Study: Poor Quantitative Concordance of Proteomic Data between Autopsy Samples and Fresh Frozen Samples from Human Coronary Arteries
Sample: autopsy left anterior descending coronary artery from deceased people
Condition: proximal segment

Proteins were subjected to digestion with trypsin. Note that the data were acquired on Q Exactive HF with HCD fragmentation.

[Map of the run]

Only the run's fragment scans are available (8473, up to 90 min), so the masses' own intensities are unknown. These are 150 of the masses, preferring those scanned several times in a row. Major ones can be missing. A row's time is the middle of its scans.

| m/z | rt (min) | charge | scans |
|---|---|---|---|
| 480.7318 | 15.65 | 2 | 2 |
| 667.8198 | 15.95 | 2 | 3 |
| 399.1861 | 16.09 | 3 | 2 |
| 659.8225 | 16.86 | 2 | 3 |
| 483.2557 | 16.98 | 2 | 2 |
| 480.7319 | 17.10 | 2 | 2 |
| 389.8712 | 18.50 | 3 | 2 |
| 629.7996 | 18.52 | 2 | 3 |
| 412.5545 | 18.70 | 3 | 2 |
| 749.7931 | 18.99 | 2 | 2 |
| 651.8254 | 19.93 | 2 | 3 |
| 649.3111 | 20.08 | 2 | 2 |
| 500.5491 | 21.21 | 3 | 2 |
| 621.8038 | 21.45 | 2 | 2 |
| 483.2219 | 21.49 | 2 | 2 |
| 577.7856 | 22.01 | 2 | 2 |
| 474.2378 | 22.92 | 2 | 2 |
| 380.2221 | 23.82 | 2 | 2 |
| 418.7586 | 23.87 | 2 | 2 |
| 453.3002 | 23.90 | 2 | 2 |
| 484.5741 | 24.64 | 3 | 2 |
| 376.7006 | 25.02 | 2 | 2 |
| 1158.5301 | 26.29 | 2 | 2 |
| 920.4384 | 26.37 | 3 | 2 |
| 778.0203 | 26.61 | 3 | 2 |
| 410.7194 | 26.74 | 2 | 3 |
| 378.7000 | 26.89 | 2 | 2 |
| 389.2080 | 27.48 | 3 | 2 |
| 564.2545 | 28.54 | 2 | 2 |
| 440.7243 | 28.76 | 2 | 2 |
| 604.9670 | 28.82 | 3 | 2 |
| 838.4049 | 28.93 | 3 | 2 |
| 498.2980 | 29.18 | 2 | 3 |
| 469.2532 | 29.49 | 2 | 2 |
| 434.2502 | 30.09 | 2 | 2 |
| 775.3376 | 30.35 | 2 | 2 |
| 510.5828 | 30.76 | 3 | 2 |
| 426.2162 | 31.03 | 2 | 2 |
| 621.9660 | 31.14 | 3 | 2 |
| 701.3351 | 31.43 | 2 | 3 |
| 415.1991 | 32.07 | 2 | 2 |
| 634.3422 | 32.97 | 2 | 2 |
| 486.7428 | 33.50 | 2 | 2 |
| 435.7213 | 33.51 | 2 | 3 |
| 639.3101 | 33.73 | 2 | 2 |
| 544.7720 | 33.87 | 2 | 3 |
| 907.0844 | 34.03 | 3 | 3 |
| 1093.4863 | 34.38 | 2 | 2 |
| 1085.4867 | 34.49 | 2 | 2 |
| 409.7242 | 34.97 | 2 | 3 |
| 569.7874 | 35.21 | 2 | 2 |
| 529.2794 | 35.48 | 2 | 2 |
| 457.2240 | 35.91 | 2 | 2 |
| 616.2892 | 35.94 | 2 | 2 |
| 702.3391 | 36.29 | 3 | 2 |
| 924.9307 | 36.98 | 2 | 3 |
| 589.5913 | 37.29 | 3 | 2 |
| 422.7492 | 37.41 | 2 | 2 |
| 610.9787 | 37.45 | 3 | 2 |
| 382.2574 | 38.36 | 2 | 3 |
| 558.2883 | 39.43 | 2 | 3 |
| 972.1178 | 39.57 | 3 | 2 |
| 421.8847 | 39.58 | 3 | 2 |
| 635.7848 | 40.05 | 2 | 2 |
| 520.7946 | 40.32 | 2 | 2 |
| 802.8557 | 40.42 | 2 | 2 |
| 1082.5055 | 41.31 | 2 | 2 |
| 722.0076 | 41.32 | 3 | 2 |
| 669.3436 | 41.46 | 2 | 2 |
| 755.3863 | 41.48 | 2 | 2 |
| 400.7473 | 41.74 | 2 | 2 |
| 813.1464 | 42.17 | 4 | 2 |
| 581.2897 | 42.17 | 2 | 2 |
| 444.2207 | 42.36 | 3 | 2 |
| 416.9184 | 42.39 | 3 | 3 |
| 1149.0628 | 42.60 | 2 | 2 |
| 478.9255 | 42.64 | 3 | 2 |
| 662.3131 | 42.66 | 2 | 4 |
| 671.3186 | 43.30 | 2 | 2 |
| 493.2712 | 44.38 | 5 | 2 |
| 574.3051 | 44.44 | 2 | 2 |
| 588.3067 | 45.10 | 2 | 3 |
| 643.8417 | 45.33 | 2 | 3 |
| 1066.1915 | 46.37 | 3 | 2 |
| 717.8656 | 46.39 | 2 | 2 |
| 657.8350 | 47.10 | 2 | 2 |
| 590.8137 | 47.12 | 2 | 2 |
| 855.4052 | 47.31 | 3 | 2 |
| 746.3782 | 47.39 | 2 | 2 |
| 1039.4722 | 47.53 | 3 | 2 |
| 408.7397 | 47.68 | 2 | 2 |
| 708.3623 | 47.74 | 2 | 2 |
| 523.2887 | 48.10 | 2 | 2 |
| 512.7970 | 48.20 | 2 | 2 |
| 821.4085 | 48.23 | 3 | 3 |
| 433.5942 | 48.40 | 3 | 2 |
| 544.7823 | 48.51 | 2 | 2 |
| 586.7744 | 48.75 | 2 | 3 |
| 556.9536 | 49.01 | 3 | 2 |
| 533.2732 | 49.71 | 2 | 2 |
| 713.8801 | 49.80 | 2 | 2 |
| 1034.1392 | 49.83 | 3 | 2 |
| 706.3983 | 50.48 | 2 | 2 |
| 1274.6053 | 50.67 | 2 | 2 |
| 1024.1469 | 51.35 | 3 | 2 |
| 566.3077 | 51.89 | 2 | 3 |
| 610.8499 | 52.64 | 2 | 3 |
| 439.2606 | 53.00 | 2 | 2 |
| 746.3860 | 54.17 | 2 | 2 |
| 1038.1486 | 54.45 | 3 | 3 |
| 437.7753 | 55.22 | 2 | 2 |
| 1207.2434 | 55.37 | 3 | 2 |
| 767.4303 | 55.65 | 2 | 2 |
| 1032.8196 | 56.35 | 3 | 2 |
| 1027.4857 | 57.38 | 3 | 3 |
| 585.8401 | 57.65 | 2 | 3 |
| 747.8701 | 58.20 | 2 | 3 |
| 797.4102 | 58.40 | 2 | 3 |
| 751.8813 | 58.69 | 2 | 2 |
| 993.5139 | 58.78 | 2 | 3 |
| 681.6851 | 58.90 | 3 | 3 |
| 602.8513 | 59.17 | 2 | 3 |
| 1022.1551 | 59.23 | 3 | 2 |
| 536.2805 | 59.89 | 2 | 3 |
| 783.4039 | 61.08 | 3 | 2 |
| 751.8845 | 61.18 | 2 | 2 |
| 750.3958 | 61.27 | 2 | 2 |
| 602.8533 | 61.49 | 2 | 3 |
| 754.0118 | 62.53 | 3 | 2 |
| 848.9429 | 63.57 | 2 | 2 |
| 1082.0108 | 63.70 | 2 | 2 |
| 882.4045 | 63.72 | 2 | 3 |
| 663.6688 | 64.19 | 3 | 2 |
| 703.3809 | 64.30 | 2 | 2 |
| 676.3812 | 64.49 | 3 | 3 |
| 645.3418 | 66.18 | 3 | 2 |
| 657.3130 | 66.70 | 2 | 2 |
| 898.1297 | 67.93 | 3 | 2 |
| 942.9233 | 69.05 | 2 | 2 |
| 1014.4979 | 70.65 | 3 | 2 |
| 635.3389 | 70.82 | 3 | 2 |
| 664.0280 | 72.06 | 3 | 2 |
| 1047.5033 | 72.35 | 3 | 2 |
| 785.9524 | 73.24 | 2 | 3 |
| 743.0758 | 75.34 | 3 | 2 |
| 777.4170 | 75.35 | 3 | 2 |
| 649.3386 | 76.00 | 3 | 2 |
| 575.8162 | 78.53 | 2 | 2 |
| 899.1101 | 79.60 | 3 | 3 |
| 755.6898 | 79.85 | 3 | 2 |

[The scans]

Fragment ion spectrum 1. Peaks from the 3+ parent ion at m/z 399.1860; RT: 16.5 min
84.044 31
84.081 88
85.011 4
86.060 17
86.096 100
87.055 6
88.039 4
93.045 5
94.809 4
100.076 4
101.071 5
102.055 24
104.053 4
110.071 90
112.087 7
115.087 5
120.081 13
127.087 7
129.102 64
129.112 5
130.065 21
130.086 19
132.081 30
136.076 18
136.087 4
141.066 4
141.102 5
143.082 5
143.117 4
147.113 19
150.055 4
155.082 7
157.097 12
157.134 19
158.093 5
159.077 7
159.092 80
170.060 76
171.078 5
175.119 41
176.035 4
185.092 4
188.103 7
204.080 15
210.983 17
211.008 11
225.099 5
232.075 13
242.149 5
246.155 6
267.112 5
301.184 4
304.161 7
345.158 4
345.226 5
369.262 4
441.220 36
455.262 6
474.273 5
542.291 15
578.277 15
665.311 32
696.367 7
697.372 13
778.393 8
Ranking:
1. WC(cam)ALSHHER - 0.99
From: Serotransferrin (TF, P02787)
Labelled peaks: 84.044 immonium E-H2O | 86.096 immonium L/I | 102.055 immonium E | 110.071 immonium H | 112.087 immonium R-NH3 | 129.112 immonium R | 158.093 y1-NH3 | 159.092 immonium W | 175.119 y1 | 304.161 y2 | 345.158 int. C(cam)AL | 441.220 y3 | 578.277 y4 | 665.311 y5 | 778.393 y6

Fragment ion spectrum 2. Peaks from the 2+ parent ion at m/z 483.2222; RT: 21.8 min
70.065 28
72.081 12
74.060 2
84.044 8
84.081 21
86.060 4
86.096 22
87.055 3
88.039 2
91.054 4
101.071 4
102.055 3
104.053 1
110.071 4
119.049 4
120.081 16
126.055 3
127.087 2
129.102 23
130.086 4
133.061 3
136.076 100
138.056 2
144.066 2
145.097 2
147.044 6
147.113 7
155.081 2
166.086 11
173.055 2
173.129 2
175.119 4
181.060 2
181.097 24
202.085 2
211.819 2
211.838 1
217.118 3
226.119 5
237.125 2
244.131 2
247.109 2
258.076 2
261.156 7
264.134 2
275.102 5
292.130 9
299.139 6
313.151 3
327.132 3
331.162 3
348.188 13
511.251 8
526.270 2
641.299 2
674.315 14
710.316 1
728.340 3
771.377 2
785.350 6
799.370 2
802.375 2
Ranking:
1. YQYYSNK - 0.99
From: Phospholipase A2, membrane associated (PLA2G2A, P14555)
Labelled peaks: 84.044 immonium Q-NH3 | 84.081 immonium K-NH3 | 87.055 immonium N | 101.071 immonium Q | 129.102 y1-H2O | 130.086 y1-NH3 | 136.076 immonium Y | 147.113 y1 | 244.131 y2-NH3 | 261.156 y2 | 264.134 a2 | 275.102 b2-NH3 | 292.130 b2 | 331.162 y3-NH3 | 348.188 y3 | 511.251 y4 | 674.315 y5 | 785.350 y6-NH3 | 802.375 y6

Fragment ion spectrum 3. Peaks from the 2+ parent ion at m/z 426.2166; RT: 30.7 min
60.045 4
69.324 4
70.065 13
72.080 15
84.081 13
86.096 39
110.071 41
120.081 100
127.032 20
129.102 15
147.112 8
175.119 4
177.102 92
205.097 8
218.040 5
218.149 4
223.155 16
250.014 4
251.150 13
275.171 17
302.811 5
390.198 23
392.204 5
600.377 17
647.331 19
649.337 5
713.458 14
Ranking:
1. GFSGLDGAK - 0.99
From: Collagen alpha-1(I) chain (COL1A1, P02452)
Labelled peaks: 60.045 immonium S | 84.081 immonium K-NH3 | 86.096 immonium L/I | 120.081 immonium F | 129.102 y1-H2O | 147.112 y1 | 177.102 a2 | 205.097 b2 | 218.149 y2 | 275.171 y3 | 390.198 y4 | 647.331 y7

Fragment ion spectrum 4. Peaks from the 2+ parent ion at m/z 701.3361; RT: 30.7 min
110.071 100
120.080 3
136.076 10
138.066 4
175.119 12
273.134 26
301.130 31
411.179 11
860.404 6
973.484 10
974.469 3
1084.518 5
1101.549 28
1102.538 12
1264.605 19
Ranking:
1. HYQINQQWER - 0.99
From: Fibronectin (FN1, P02751)
Labelled peaks: 110.071 immonium H | 136.076 immonium Y | 175.119 y1 | 273.134 a2 | 301.130 b2 | 411.179 b3-H2O | 860.404 y6 | 973.484 y7 | 1084.518 y8-NH3 | 1101.549 y8 | 1264.605 y9

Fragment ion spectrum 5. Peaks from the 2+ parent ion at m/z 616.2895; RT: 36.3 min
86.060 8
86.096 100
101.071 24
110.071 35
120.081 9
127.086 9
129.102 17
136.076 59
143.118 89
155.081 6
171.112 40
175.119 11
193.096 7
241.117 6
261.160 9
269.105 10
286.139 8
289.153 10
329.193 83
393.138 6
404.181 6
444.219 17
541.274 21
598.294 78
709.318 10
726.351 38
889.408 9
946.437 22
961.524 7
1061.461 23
Ranking:
1. GLDGYQGPDGPR - 0.99
From: Collagen alpha-2(IV) chain (COL4A2, P08572)
Labelled peaks: 86.096 immonium L/I | 101.071 immonium Q | 127.086 int. GP-CO | 136.076 immonium Y | 143.118 a2 | 155.081 int. GP | 171.112 b2 | 175.119 y1 | 286.139 b3 | 329.193 y3 | 444.219 y4 | 541.274 y5 | 598.294 y6 | 709.318 y7-NH3 | 726.351 y7 | 889.408 y8 | 946.437 y9 | 1061.461 y10

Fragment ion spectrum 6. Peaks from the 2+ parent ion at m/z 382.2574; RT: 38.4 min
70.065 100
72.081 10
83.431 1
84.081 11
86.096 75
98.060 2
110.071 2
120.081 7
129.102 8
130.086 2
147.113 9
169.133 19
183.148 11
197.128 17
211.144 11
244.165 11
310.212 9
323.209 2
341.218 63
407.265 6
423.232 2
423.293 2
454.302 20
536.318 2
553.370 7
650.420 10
Ranking:
1. LPVLPPK - 0.99
From: Mimecan (OGN, P20774)
Labelled peaks: 70.065 immonium P | 72.081 immonium V | 84.081 immonium K-NH3 | 86.096 immonium L/I | 129.102 y1-H2O | 130.086 y1-NH3 | 147.113 y1 | 169.133 int. PV-CO | 183.148 a2 | 197.128 int. PV | 211.144 b2 | 244.165 y2 | 310.212 b3 | 323.209 y3-H2O | 341.218 y3 | 407.265 int. PVLP | 423.293 b4 | 454.302 y4 | 553.370 y5 | 650.420 y6

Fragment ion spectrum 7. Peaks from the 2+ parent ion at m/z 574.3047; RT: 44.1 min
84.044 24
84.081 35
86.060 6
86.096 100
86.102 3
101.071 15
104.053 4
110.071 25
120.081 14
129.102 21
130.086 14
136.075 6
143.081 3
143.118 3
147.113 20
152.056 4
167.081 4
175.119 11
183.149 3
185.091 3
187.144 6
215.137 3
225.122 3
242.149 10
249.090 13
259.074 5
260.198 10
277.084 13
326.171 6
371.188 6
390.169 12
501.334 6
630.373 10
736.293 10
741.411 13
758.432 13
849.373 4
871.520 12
Ranking:
1. M(ox)ELQEIQLK - 0.50
2. M(ox)EIQEIQLK - 0.50
The sequence fits with Ile and with Leu.
From: Tropomyosin alpha-1 chain (TPM1, P09493) (or a close relative)
Labelled peaks for the first candidate: 84.044 immonium E-H2O | 84.081 immonium K-NH3 | 86.096 immonium L/I | 101.071 immonium Q | 104.053 immonium M | 129.102 y1-H2O | 130.086 y1-NH3 | 147.113 y1 | 242.149 int. LQ | 249.090 a2 | 259.074 b2-H2O | 260.198 y2 | 277.084 b2 | 326.171 b3-CH4SO | 371.188 int. ELQ | 390.169 b3 | 501.334 y4 | 630.373 y5 | 741.411 y6-NH3 | 758.432 y6 | 871.520 y7

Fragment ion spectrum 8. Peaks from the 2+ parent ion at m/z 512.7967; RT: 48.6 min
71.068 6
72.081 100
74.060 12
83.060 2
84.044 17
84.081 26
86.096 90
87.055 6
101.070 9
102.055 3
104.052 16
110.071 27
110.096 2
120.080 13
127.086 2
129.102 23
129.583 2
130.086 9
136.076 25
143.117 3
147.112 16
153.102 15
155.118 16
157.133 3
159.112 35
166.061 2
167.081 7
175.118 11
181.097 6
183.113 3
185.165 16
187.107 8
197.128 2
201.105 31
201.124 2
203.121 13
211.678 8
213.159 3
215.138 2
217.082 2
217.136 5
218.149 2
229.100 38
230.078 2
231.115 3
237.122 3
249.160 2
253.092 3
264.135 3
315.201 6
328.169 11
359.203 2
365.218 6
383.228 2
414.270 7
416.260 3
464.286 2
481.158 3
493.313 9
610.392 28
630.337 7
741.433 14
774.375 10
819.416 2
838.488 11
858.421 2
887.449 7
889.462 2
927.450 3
Ranking:
1. SVPMVPPGIK - 0.99
From: Lumican (LUM, P51884)
Labelled peaks: 72.081 immonium V | 84.081 immonium K-NH3 | 86.096 immonium L/I | 104.052 immonium M | 129.102 y1-H2O | 130.086 y1-NH3 | 147.112 y1 | 159.112 a2 | 187.107 b2 | 197.128 int. VP | 201.105 int. PM-CO | 203.121 int. MV-CO | 229.100 int. PM | 231.115 int. MV | 328.169 int. VPM | 365.218 int. PPGI | 414.270 y4 | 610.392 y6 | 741.433 y7 | 838.488 y8

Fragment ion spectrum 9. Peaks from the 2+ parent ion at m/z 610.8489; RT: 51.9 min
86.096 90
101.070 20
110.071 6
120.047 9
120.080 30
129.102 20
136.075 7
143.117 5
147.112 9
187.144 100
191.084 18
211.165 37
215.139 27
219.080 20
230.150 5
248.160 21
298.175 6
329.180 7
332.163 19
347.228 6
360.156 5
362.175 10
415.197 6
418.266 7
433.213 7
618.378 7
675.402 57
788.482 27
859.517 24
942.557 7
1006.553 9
Ranking:
1. TLM(ox)ALGSLAVTK - 0.99
From: Transgelin (TAGLN, Q01995)
Labelled peaks: 86.096 immonium L/I | 129.102 y1-H2O | 147.112 y1 | 187.144 a2 | 191.084 int. M(ox)A-CO | 215.139 b2 | 219.080 int. M(ox)A | 230.150 y2-H2O | 248.160 y2 | 298.175 b3-CH4SO | 329.180 int. ALGS | 332.163 int. LM(ox)A | 347.228 y3 | 362.175 b3 | 415.197 b4-H2O | 418.266 y4 | 433.213 b4 | 618.378 y6 | 675.402 y7 | 788.482 y8 | 859.517 y9 | 942.557 y10-CH4SO | 1006.553 y10

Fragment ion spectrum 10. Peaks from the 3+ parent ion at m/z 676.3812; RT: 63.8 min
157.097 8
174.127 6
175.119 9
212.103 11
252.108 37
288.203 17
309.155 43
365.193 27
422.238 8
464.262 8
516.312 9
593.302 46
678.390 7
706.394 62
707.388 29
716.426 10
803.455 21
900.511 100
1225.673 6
Ranking:
1. NHLVEIPPNLPSSLVELR - 0.99
From: Biglycan (BGN, P21810)
Labelled peaks: 175.119 y1 | 212.103 int. PN | 252.108 b2 | 288.203 y2 | 309.155 int. PPN | 365.193 b3 | 422.238 int. IPPN | 464.262 b4 | 516.312 y4 | 593.302 b5 | 678.390 a6 | 706.394 b6 | 716.426 y6 | 803.455 b7 | 900.511 b8

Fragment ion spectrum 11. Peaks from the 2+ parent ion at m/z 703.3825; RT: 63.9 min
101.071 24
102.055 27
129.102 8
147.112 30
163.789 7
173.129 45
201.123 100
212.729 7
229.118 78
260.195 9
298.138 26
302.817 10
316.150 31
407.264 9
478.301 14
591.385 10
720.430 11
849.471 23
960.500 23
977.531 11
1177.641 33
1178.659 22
Ranking:
1. VESLQEEIAFLK - 0.99
From: Vimentin (VIM, P08670)
Labelled peaks: 101.071 immonium Q | 102.055 immonium E | 129.102 y1-H2O | 147.112 y1 | 201.123 a2 | 229.118 b2 | 260.195 y2 | 298.138 b3-H2O | 316.150 b3 | 407.264 y3 | 478.301 y4 | 591.385 y5 | 720.430 y6 | 849.471 y7 | 960.500 y8-NH3 | 977.531 y8 | 1177.641 y10

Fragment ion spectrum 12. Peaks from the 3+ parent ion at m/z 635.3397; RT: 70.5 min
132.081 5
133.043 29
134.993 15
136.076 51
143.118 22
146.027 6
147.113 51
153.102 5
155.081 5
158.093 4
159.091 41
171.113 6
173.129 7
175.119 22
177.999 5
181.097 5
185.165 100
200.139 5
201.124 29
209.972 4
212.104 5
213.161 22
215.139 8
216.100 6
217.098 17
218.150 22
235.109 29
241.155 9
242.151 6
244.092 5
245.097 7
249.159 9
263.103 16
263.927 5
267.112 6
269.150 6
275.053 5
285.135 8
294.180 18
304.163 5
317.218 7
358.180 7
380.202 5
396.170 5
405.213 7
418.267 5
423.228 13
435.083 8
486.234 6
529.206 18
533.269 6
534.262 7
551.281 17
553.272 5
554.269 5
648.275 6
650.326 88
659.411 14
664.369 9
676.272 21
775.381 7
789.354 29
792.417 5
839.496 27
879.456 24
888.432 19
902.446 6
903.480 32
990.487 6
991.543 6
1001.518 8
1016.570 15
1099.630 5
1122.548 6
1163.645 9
Ranking:
1. VLDFEHFLPM(ox)LQTVAK - 0.99
From: Myosin light polypeptide 6 (MYL6, P60660)
Labelled peaks: 147.113 y1 | 185.165 a2 | 200.139 y2-H2O | 201.124 y2-NH3 | 213.161 b2 | 218.150 y2 | 317.218 y3 | 358.180 int. LPM(ox) | 418.267 y4 | 529.206 int. DFEH | 659.411 y6 | 839.496 y8-CH4SO | 879.456 b15++ | 888.432 b7 | 903.480 y8 | 1001.518 b8 | 1016.570 y9 | 1163.645 y10

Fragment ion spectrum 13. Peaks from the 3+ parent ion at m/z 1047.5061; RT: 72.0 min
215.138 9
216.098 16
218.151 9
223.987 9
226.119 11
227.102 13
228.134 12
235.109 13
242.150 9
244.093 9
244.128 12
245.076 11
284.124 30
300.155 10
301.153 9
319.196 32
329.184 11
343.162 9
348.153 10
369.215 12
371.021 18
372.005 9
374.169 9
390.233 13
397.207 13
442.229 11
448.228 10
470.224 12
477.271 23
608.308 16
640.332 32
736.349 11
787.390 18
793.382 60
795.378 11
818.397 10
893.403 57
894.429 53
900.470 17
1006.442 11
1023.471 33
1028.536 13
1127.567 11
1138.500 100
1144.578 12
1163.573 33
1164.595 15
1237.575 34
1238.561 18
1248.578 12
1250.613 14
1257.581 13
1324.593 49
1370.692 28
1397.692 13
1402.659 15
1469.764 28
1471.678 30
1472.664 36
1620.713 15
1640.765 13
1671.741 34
Ranking:
1. KDPEGLFLQDNIVAEFSVDETGQMSATAK - 0.99
From: Retinol-binding protein 4 (RBP4, P02753)
Labelled peaks: 216.098 int. QD-CO | 218.151 y2 | 226.119 b2-H2O | 227.102 b2-NH3 | 228.134 int. NI | 235.109 int. FS | 242.150 int. LQ | 244.093 int. QD | 244.128 b2 | 245.076 int. DE | 284.124 int. PEG | 300.155 int. EGL | 319.196 y3 | 343.162 int. DNI | 348.153 int. AEF | 390.233 y4 | 397.207 int. PEGL | 442.229 b8-NH3++ | 470.224 b4 | 477.271 y5 | 608.308 y6 | 640.332 b6 | 736.349 y14++ | 787.390 b7 | 793.382 y8 | 894.429 y9 | 900.470 b8 | 1006.442 y10-NH3 | 1023.471 y10 | 1028.536 b9 | 1138.500 y11 | 1237.575 y12 | 1324.593 y13 | 1370.692 b12 | 1402.659 b26-H2O++ | 1469.764 b13 | 1471.678 y14 | 1671.741 y16

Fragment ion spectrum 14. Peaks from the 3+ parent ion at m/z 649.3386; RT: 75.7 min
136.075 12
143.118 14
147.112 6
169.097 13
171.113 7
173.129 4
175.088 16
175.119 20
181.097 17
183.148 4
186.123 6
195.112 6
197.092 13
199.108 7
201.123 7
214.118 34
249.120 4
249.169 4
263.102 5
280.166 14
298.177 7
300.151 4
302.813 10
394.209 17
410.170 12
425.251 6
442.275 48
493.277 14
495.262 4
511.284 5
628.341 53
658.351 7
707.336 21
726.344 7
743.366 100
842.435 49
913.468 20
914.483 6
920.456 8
Ranking:
1. VNPTVFFDIAVDGEPLGR - 0.99
From: Peptidyl-prolyl cis-trans isomerase A (PPIA, P62937)
Labelled peaks: 143.118 int. AV-CO | 171.113 int. AV | 173.129 int. TV-CO | 175.119 y1 | 181.097 int. PT-H2O | 186.123 a2 | 197.092 b2-NH3 | 199.108 int. PT | 201.123 int. TV | 214.118 b2 | 263.102 int. FD | 280.166 int. PTV-H2O | 298.177 int. PTV | 394.209 b4-H2O | 410.170 int. FFD | 425.251 y4-NH3 | 442.275 y4 | 493.277 b5-H2O | 495.262 int. TVFF | 511.284 b5 | 628.341 y6 | 658.351 b6 | 707.336 int. PTVFFD | 726.344 y7-NH3 | 743.366 y7 | 842.435 y8 | 913.468 y9 | 920.456 b8

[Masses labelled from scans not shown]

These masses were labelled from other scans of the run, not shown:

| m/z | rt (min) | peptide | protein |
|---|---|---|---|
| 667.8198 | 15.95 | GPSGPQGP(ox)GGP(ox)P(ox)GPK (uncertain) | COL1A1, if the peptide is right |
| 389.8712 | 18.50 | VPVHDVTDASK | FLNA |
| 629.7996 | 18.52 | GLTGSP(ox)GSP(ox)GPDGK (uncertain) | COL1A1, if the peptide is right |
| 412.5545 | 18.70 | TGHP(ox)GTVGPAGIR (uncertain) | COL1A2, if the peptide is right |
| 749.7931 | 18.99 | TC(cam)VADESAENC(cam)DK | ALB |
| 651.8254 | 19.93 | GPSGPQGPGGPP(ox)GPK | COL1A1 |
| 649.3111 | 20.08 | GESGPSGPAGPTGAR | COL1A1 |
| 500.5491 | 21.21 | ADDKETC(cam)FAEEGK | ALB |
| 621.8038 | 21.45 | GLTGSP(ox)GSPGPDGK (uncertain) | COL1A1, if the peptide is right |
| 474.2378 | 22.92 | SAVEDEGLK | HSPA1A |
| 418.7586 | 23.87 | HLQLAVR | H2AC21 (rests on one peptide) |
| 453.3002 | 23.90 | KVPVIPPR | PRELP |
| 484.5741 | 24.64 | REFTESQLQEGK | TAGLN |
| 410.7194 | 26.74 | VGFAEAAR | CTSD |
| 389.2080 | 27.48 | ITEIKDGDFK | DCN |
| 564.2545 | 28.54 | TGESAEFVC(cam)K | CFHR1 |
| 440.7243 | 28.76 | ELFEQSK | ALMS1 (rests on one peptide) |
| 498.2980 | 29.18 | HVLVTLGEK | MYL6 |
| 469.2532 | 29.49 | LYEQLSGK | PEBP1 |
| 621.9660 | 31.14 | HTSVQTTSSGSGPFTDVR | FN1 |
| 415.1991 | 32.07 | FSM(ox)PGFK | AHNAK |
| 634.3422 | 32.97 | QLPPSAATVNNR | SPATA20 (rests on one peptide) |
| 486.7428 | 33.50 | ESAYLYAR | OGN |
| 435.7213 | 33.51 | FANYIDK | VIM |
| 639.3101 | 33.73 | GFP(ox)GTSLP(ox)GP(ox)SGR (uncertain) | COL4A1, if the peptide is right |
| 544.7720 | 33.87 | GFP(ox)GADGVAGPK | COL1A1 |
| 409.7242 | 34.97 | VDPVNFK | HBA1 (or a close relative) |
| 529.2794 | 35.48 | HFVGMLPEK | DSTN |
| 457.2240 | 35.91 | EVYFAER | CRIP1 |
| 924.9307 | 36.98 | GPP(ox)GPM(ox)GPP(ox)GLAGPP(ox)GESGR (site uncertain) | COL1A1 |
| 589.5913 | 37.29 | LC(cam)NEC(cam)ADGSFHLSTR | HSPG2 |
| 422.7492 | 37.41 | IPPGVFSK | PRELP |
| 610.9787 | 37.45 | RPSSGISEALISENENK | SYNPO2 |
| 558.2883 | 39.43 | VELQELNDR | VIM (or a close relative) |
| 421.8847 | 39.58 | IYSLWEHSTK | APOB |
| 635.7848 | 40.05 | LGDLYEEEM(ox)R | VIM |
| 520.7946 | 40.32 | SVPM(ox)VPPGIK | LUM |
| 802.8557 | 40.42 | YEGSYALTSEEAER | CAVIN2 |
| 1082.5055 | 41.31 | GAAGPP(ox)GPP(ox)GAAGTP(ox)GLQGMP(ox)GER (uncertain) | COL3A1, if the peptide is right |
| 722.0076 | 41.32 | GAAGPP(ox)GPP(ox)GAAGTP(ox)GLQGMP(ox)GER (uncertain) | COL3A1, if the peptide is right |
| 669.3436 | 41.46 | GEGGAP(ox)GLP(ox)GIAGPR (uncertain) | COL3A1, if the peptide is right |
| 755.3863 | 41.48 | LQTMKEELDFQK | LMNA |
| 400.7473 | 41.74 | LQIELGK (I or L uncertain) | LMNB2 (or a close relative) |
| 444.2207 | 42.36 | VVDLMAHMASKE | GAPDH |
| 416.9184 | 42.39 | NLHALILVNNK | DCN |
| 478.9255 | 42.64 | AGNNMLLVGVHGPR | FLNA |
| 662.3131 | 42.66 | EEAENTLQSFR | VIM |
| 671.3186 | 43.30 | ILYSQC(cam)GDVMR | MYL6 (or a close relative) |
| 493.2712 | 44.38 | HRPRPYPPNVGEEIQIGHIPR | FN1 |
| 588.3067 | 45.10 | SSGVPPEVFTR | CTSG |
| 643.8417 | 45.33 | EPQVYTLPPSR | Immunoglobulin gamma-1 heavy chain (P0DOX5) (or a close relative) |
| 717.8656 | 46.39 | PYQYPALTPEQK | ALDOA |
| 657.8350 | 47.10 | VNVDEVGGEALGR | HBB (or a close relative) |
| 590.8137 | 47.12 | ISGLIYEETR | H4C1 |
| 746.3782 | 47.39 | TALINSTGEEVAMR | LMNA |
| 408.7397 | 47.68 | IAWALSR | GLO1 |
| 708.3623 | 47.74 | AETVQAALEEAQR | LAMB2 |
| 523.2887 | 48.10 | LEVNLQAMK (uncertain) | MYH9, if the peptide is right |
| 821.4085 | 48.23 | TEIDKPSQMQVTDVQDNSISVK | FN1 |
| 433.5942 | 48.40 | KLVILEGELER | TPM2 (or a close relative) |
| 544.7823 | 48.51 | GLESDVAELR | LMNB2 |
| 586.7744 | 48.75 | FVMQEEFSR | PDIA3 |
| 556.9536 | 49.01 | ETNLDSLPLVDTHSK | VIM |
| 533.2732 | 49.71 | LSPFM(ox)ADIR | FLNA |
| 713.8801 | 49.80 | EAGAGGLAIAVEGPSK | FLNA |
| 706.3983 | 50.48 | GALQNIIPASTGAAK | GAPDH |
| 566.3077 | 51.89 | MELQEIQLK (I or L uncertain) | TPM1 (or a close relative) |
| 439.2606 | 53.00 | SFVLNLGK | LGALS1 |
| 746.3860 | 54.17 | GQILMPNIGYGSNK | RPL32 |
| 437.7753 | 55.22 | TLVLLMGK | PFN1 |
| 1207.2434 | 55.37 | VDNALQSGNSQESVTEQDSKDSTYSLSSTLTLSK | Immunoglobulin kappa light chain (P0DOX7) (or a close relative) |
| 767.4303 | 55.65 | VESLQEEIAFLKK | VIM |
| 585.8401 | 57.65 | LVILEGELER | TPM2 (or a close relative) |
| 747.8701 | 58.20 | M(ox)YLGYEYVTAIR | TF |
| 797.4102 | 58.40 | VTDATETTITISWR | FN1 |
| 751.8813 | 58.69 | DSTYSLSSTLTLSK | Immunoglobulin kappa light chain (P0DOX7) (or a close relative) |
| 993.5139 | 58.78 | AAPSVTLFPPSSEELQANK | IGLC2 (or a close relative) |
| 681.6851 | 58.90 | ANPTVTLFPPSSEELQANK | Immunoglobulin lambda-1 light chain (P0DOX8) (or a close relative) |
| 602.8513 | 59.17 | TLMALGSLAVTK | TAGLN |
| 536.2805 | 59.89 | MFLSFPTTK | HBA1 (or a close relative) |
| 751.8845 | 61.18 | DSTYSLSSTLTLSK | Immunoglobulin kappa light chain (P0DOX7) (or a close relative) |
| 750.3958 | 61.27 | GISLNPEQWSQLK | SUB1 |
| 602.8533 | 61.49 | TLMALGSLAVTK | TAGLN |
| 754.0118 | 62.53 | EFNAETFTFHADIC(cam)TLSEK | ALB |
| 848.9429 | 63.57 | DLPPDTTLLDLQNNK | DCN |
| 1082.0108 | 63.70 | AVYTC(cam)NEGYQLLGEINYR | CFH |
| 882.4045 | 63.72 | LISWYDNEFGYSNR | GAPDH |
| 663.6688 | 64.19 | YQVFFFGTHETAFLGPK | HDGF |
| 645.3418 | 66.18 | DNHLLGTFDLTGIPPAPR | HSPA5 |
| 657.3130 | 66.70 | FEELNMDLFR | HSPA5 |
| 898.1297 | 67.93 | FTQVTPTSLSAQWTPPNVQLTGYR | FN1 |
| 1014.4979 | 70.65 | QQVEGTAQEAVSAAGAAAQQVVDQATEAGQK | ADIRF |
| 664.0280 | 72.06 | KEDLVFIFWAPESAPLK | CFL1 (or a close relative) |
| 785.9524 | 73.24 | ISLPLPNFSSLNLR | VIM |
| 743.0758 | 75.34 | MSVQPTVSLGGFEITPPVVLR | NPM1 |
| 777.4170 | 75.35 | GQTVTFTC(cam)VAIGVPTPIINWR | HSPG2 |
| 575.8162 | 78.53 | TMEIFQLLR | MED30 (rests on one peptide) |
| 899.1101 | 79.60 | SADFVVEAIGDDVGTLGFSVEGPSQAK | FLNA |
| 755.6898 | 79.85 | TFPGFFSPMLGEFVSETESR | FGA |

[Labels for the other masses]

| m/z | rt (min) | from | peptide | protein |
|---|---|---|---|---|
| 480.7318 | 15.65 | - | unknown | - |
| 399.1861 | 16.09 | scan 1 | WC(cam)ALSHHER | TF |
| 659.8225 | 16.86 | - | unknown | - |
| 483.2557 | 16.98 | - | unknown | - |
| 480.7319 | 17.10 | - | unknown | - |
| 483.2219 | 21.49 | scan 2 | YQYYSNK | PLA2G2A |
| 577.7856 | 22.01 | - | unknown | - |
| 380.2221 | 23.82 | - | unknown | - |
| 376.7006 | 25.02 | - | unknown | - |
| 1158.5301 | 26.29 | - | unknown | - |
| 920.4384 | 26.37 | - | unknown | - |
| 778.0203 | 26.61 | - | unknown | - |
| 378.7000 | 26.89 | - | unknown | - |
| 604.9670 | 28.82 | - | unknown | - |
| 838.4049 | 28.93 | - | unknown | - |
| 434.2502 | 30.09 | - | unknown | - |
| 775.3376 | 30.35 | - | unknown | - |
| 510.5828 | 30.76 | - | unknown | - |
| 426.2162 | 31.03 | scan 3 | GFSGLDGAK | COL1A1 |
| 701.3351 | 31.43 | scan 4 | HYQINQQWER | FN1 |
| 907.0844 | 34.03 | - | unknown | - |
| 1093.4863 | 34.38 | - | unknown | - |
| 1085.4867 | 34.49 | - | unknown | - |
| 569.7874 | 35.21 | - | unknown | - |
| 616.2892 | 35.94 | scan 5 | GLDGYQGPDGPR | COL4A2 |
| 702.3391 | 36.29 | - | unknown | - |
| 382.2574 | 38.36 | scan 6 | LPVLPPK | OGN |
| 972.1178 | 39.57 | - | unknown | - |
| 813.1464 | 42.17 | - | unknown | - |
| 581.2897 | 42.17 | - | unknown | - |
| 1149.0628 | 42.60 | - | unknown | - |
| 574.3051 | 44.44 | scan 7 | M(ox)ELQEIQLK (I or L uncertain) | TPM1 (or a close relative) |
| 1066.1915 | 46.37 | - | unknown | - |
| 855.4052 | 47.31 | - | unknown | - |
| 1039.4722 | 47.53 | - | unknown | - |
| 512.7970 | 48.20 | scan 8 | SVPMVPPGIK | LUM |
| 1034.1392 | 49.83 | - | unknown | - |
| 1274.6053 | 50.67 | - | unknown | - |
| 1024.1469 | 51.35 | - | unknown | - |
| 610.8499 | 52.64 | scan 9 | TLM(ox)ALGSLAVTK | TAGLN |
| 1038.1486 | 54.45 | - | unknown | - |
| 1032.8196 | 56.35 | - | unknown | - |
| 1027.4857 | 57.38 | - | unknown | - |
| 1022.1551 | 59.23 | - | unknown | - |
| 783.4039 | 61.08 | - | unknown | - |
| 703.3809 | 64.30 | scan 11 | VESLQEEIAFLK | VIM |
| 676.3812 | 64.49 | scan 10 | NHLVEIPPNLPSSLVELR | BGN |
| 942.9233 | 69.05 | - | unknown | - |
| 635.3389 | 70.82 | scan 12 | VLDFEHFLPM(ox)LQTVAK | MYL6 |
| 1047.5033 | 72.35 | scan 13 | KDPEGLFLQDNIVAEFSVDETGQMSATAK | RBP4 |
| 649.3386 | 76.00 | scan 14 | VNPTVFFDIAVDGEPLGR | PPIA |

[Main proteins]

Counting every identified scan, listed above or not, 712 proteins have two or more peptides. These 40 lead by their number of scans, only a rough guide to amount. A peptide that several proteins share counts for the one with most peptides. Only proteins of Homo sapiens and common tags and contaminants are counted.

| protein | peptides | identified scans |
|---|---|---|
| Filamin-A (FLNA, P21333) | 106 | 169 |
| Neuroblast differentiation-associated protein AHNAK (AHNAK, Q09666) | 154 | 168 |
| Myosin-11 (MYH11, P35749) | 85 | 127 |
| Fibronectin (FN1, P02751) | 68 | 121 |
| Vimentin (VIM, P08670) | 43 | 120 |
| Basement membrane-specific heparan sulfate proteoglycan core protein (HSPG2, P98160) | 81 | 105 |
| Albumin (ALB, P02768) | 51 | 94 |
| Versican core protein (VCAN, P13611) | 64 | 84 |
| Myosin-10 (MYH10, P35580) | 57 | 79 |
| Serotransferrin (TF, P02787) | 42 | 75 |
| Tenascin-X (TNXB, P22105) | 61 | 68 |
| Tenascin (TNC, P24821) | 49 | 67 |
| Collagen alpha-3(VI) chain (COL6A3, P12111) | 56 | 62 |
| Collagen alpha-1(I) chain (COL1A1, P02452) | 27 | 59 |
| Myosin-9 (MYH9, P35579) | 49 | 58 |
| Vinculin (VCL, P18206) | 44 | 57 |
| Transgelin (TAGLN, Q01995) | 19 | 57 |
| Collagen alpha-2(I) chain (COL1A2, P08123) | 32 | 53 |
| Tropomyosin alpha-1 chain (TPM1, P09493) | 27 | 53 |
| Plectin (PLEC, Q15149) | 47 | 48 |
| Filamin-C (FLNC, Q14315) | 46 | 48 |
| Hemoglobin subunit alpha (HBA1, P69905) | 12 | 48 |
| Spectrin alpha chain, non-erythrocytic 1 (SPTAN1, Q13813) | 44 | 46 |
| Prelamin-A/C (LMNA, P02545) | 34 | 46 |
| Calponin-1 (CNN1, P51911) | 18 | 45 |
| Glyceraldehyde-3-phosphate dehydrogenase (GAPDH, P04406) | 16 | 43 |
| Collagen alpha-1(III) chain (COL3A1, P02461) | 28 | 42 |
| Actin, cytoplasmic 2 (ACTG1, P63261) (or a close relative) | 15 | 42 |
| Talin-1 (TLN1, Q9Y490) | 35 | 41 |
| Tropomyosin beta chain (TPM2, P07951) | 15 | 40 |
| Myosin-7 (MYH7, P12883) | 37 | 39 |
| Endoplasmic reticulum chaperone BiP (HSPA5, P11021) | 26 | 36 |
| Complement factor H (CFH, P08603) | 27 | 35 |
| Collagen alpha-2(IV) chain (COL4A2, P08572) | 18 | 35 |
| Laminin subunit beta-2 (LAMB2, P55268) | 26 | 34 |
| Gelsolin (GSN, P06396) | 21 | 33 |
| Hemoglobin subunit beta (HBB, P68871) | 13 | 33 |
| Pyruvate kinase PKM (PKM, P14618) | 22 | 31 |
| Complement C3 (C3, P01024) | 29 | 30 |
| Myosin regulatory light polypeptide 9 (MYL9, P24844) | 12 | 29 |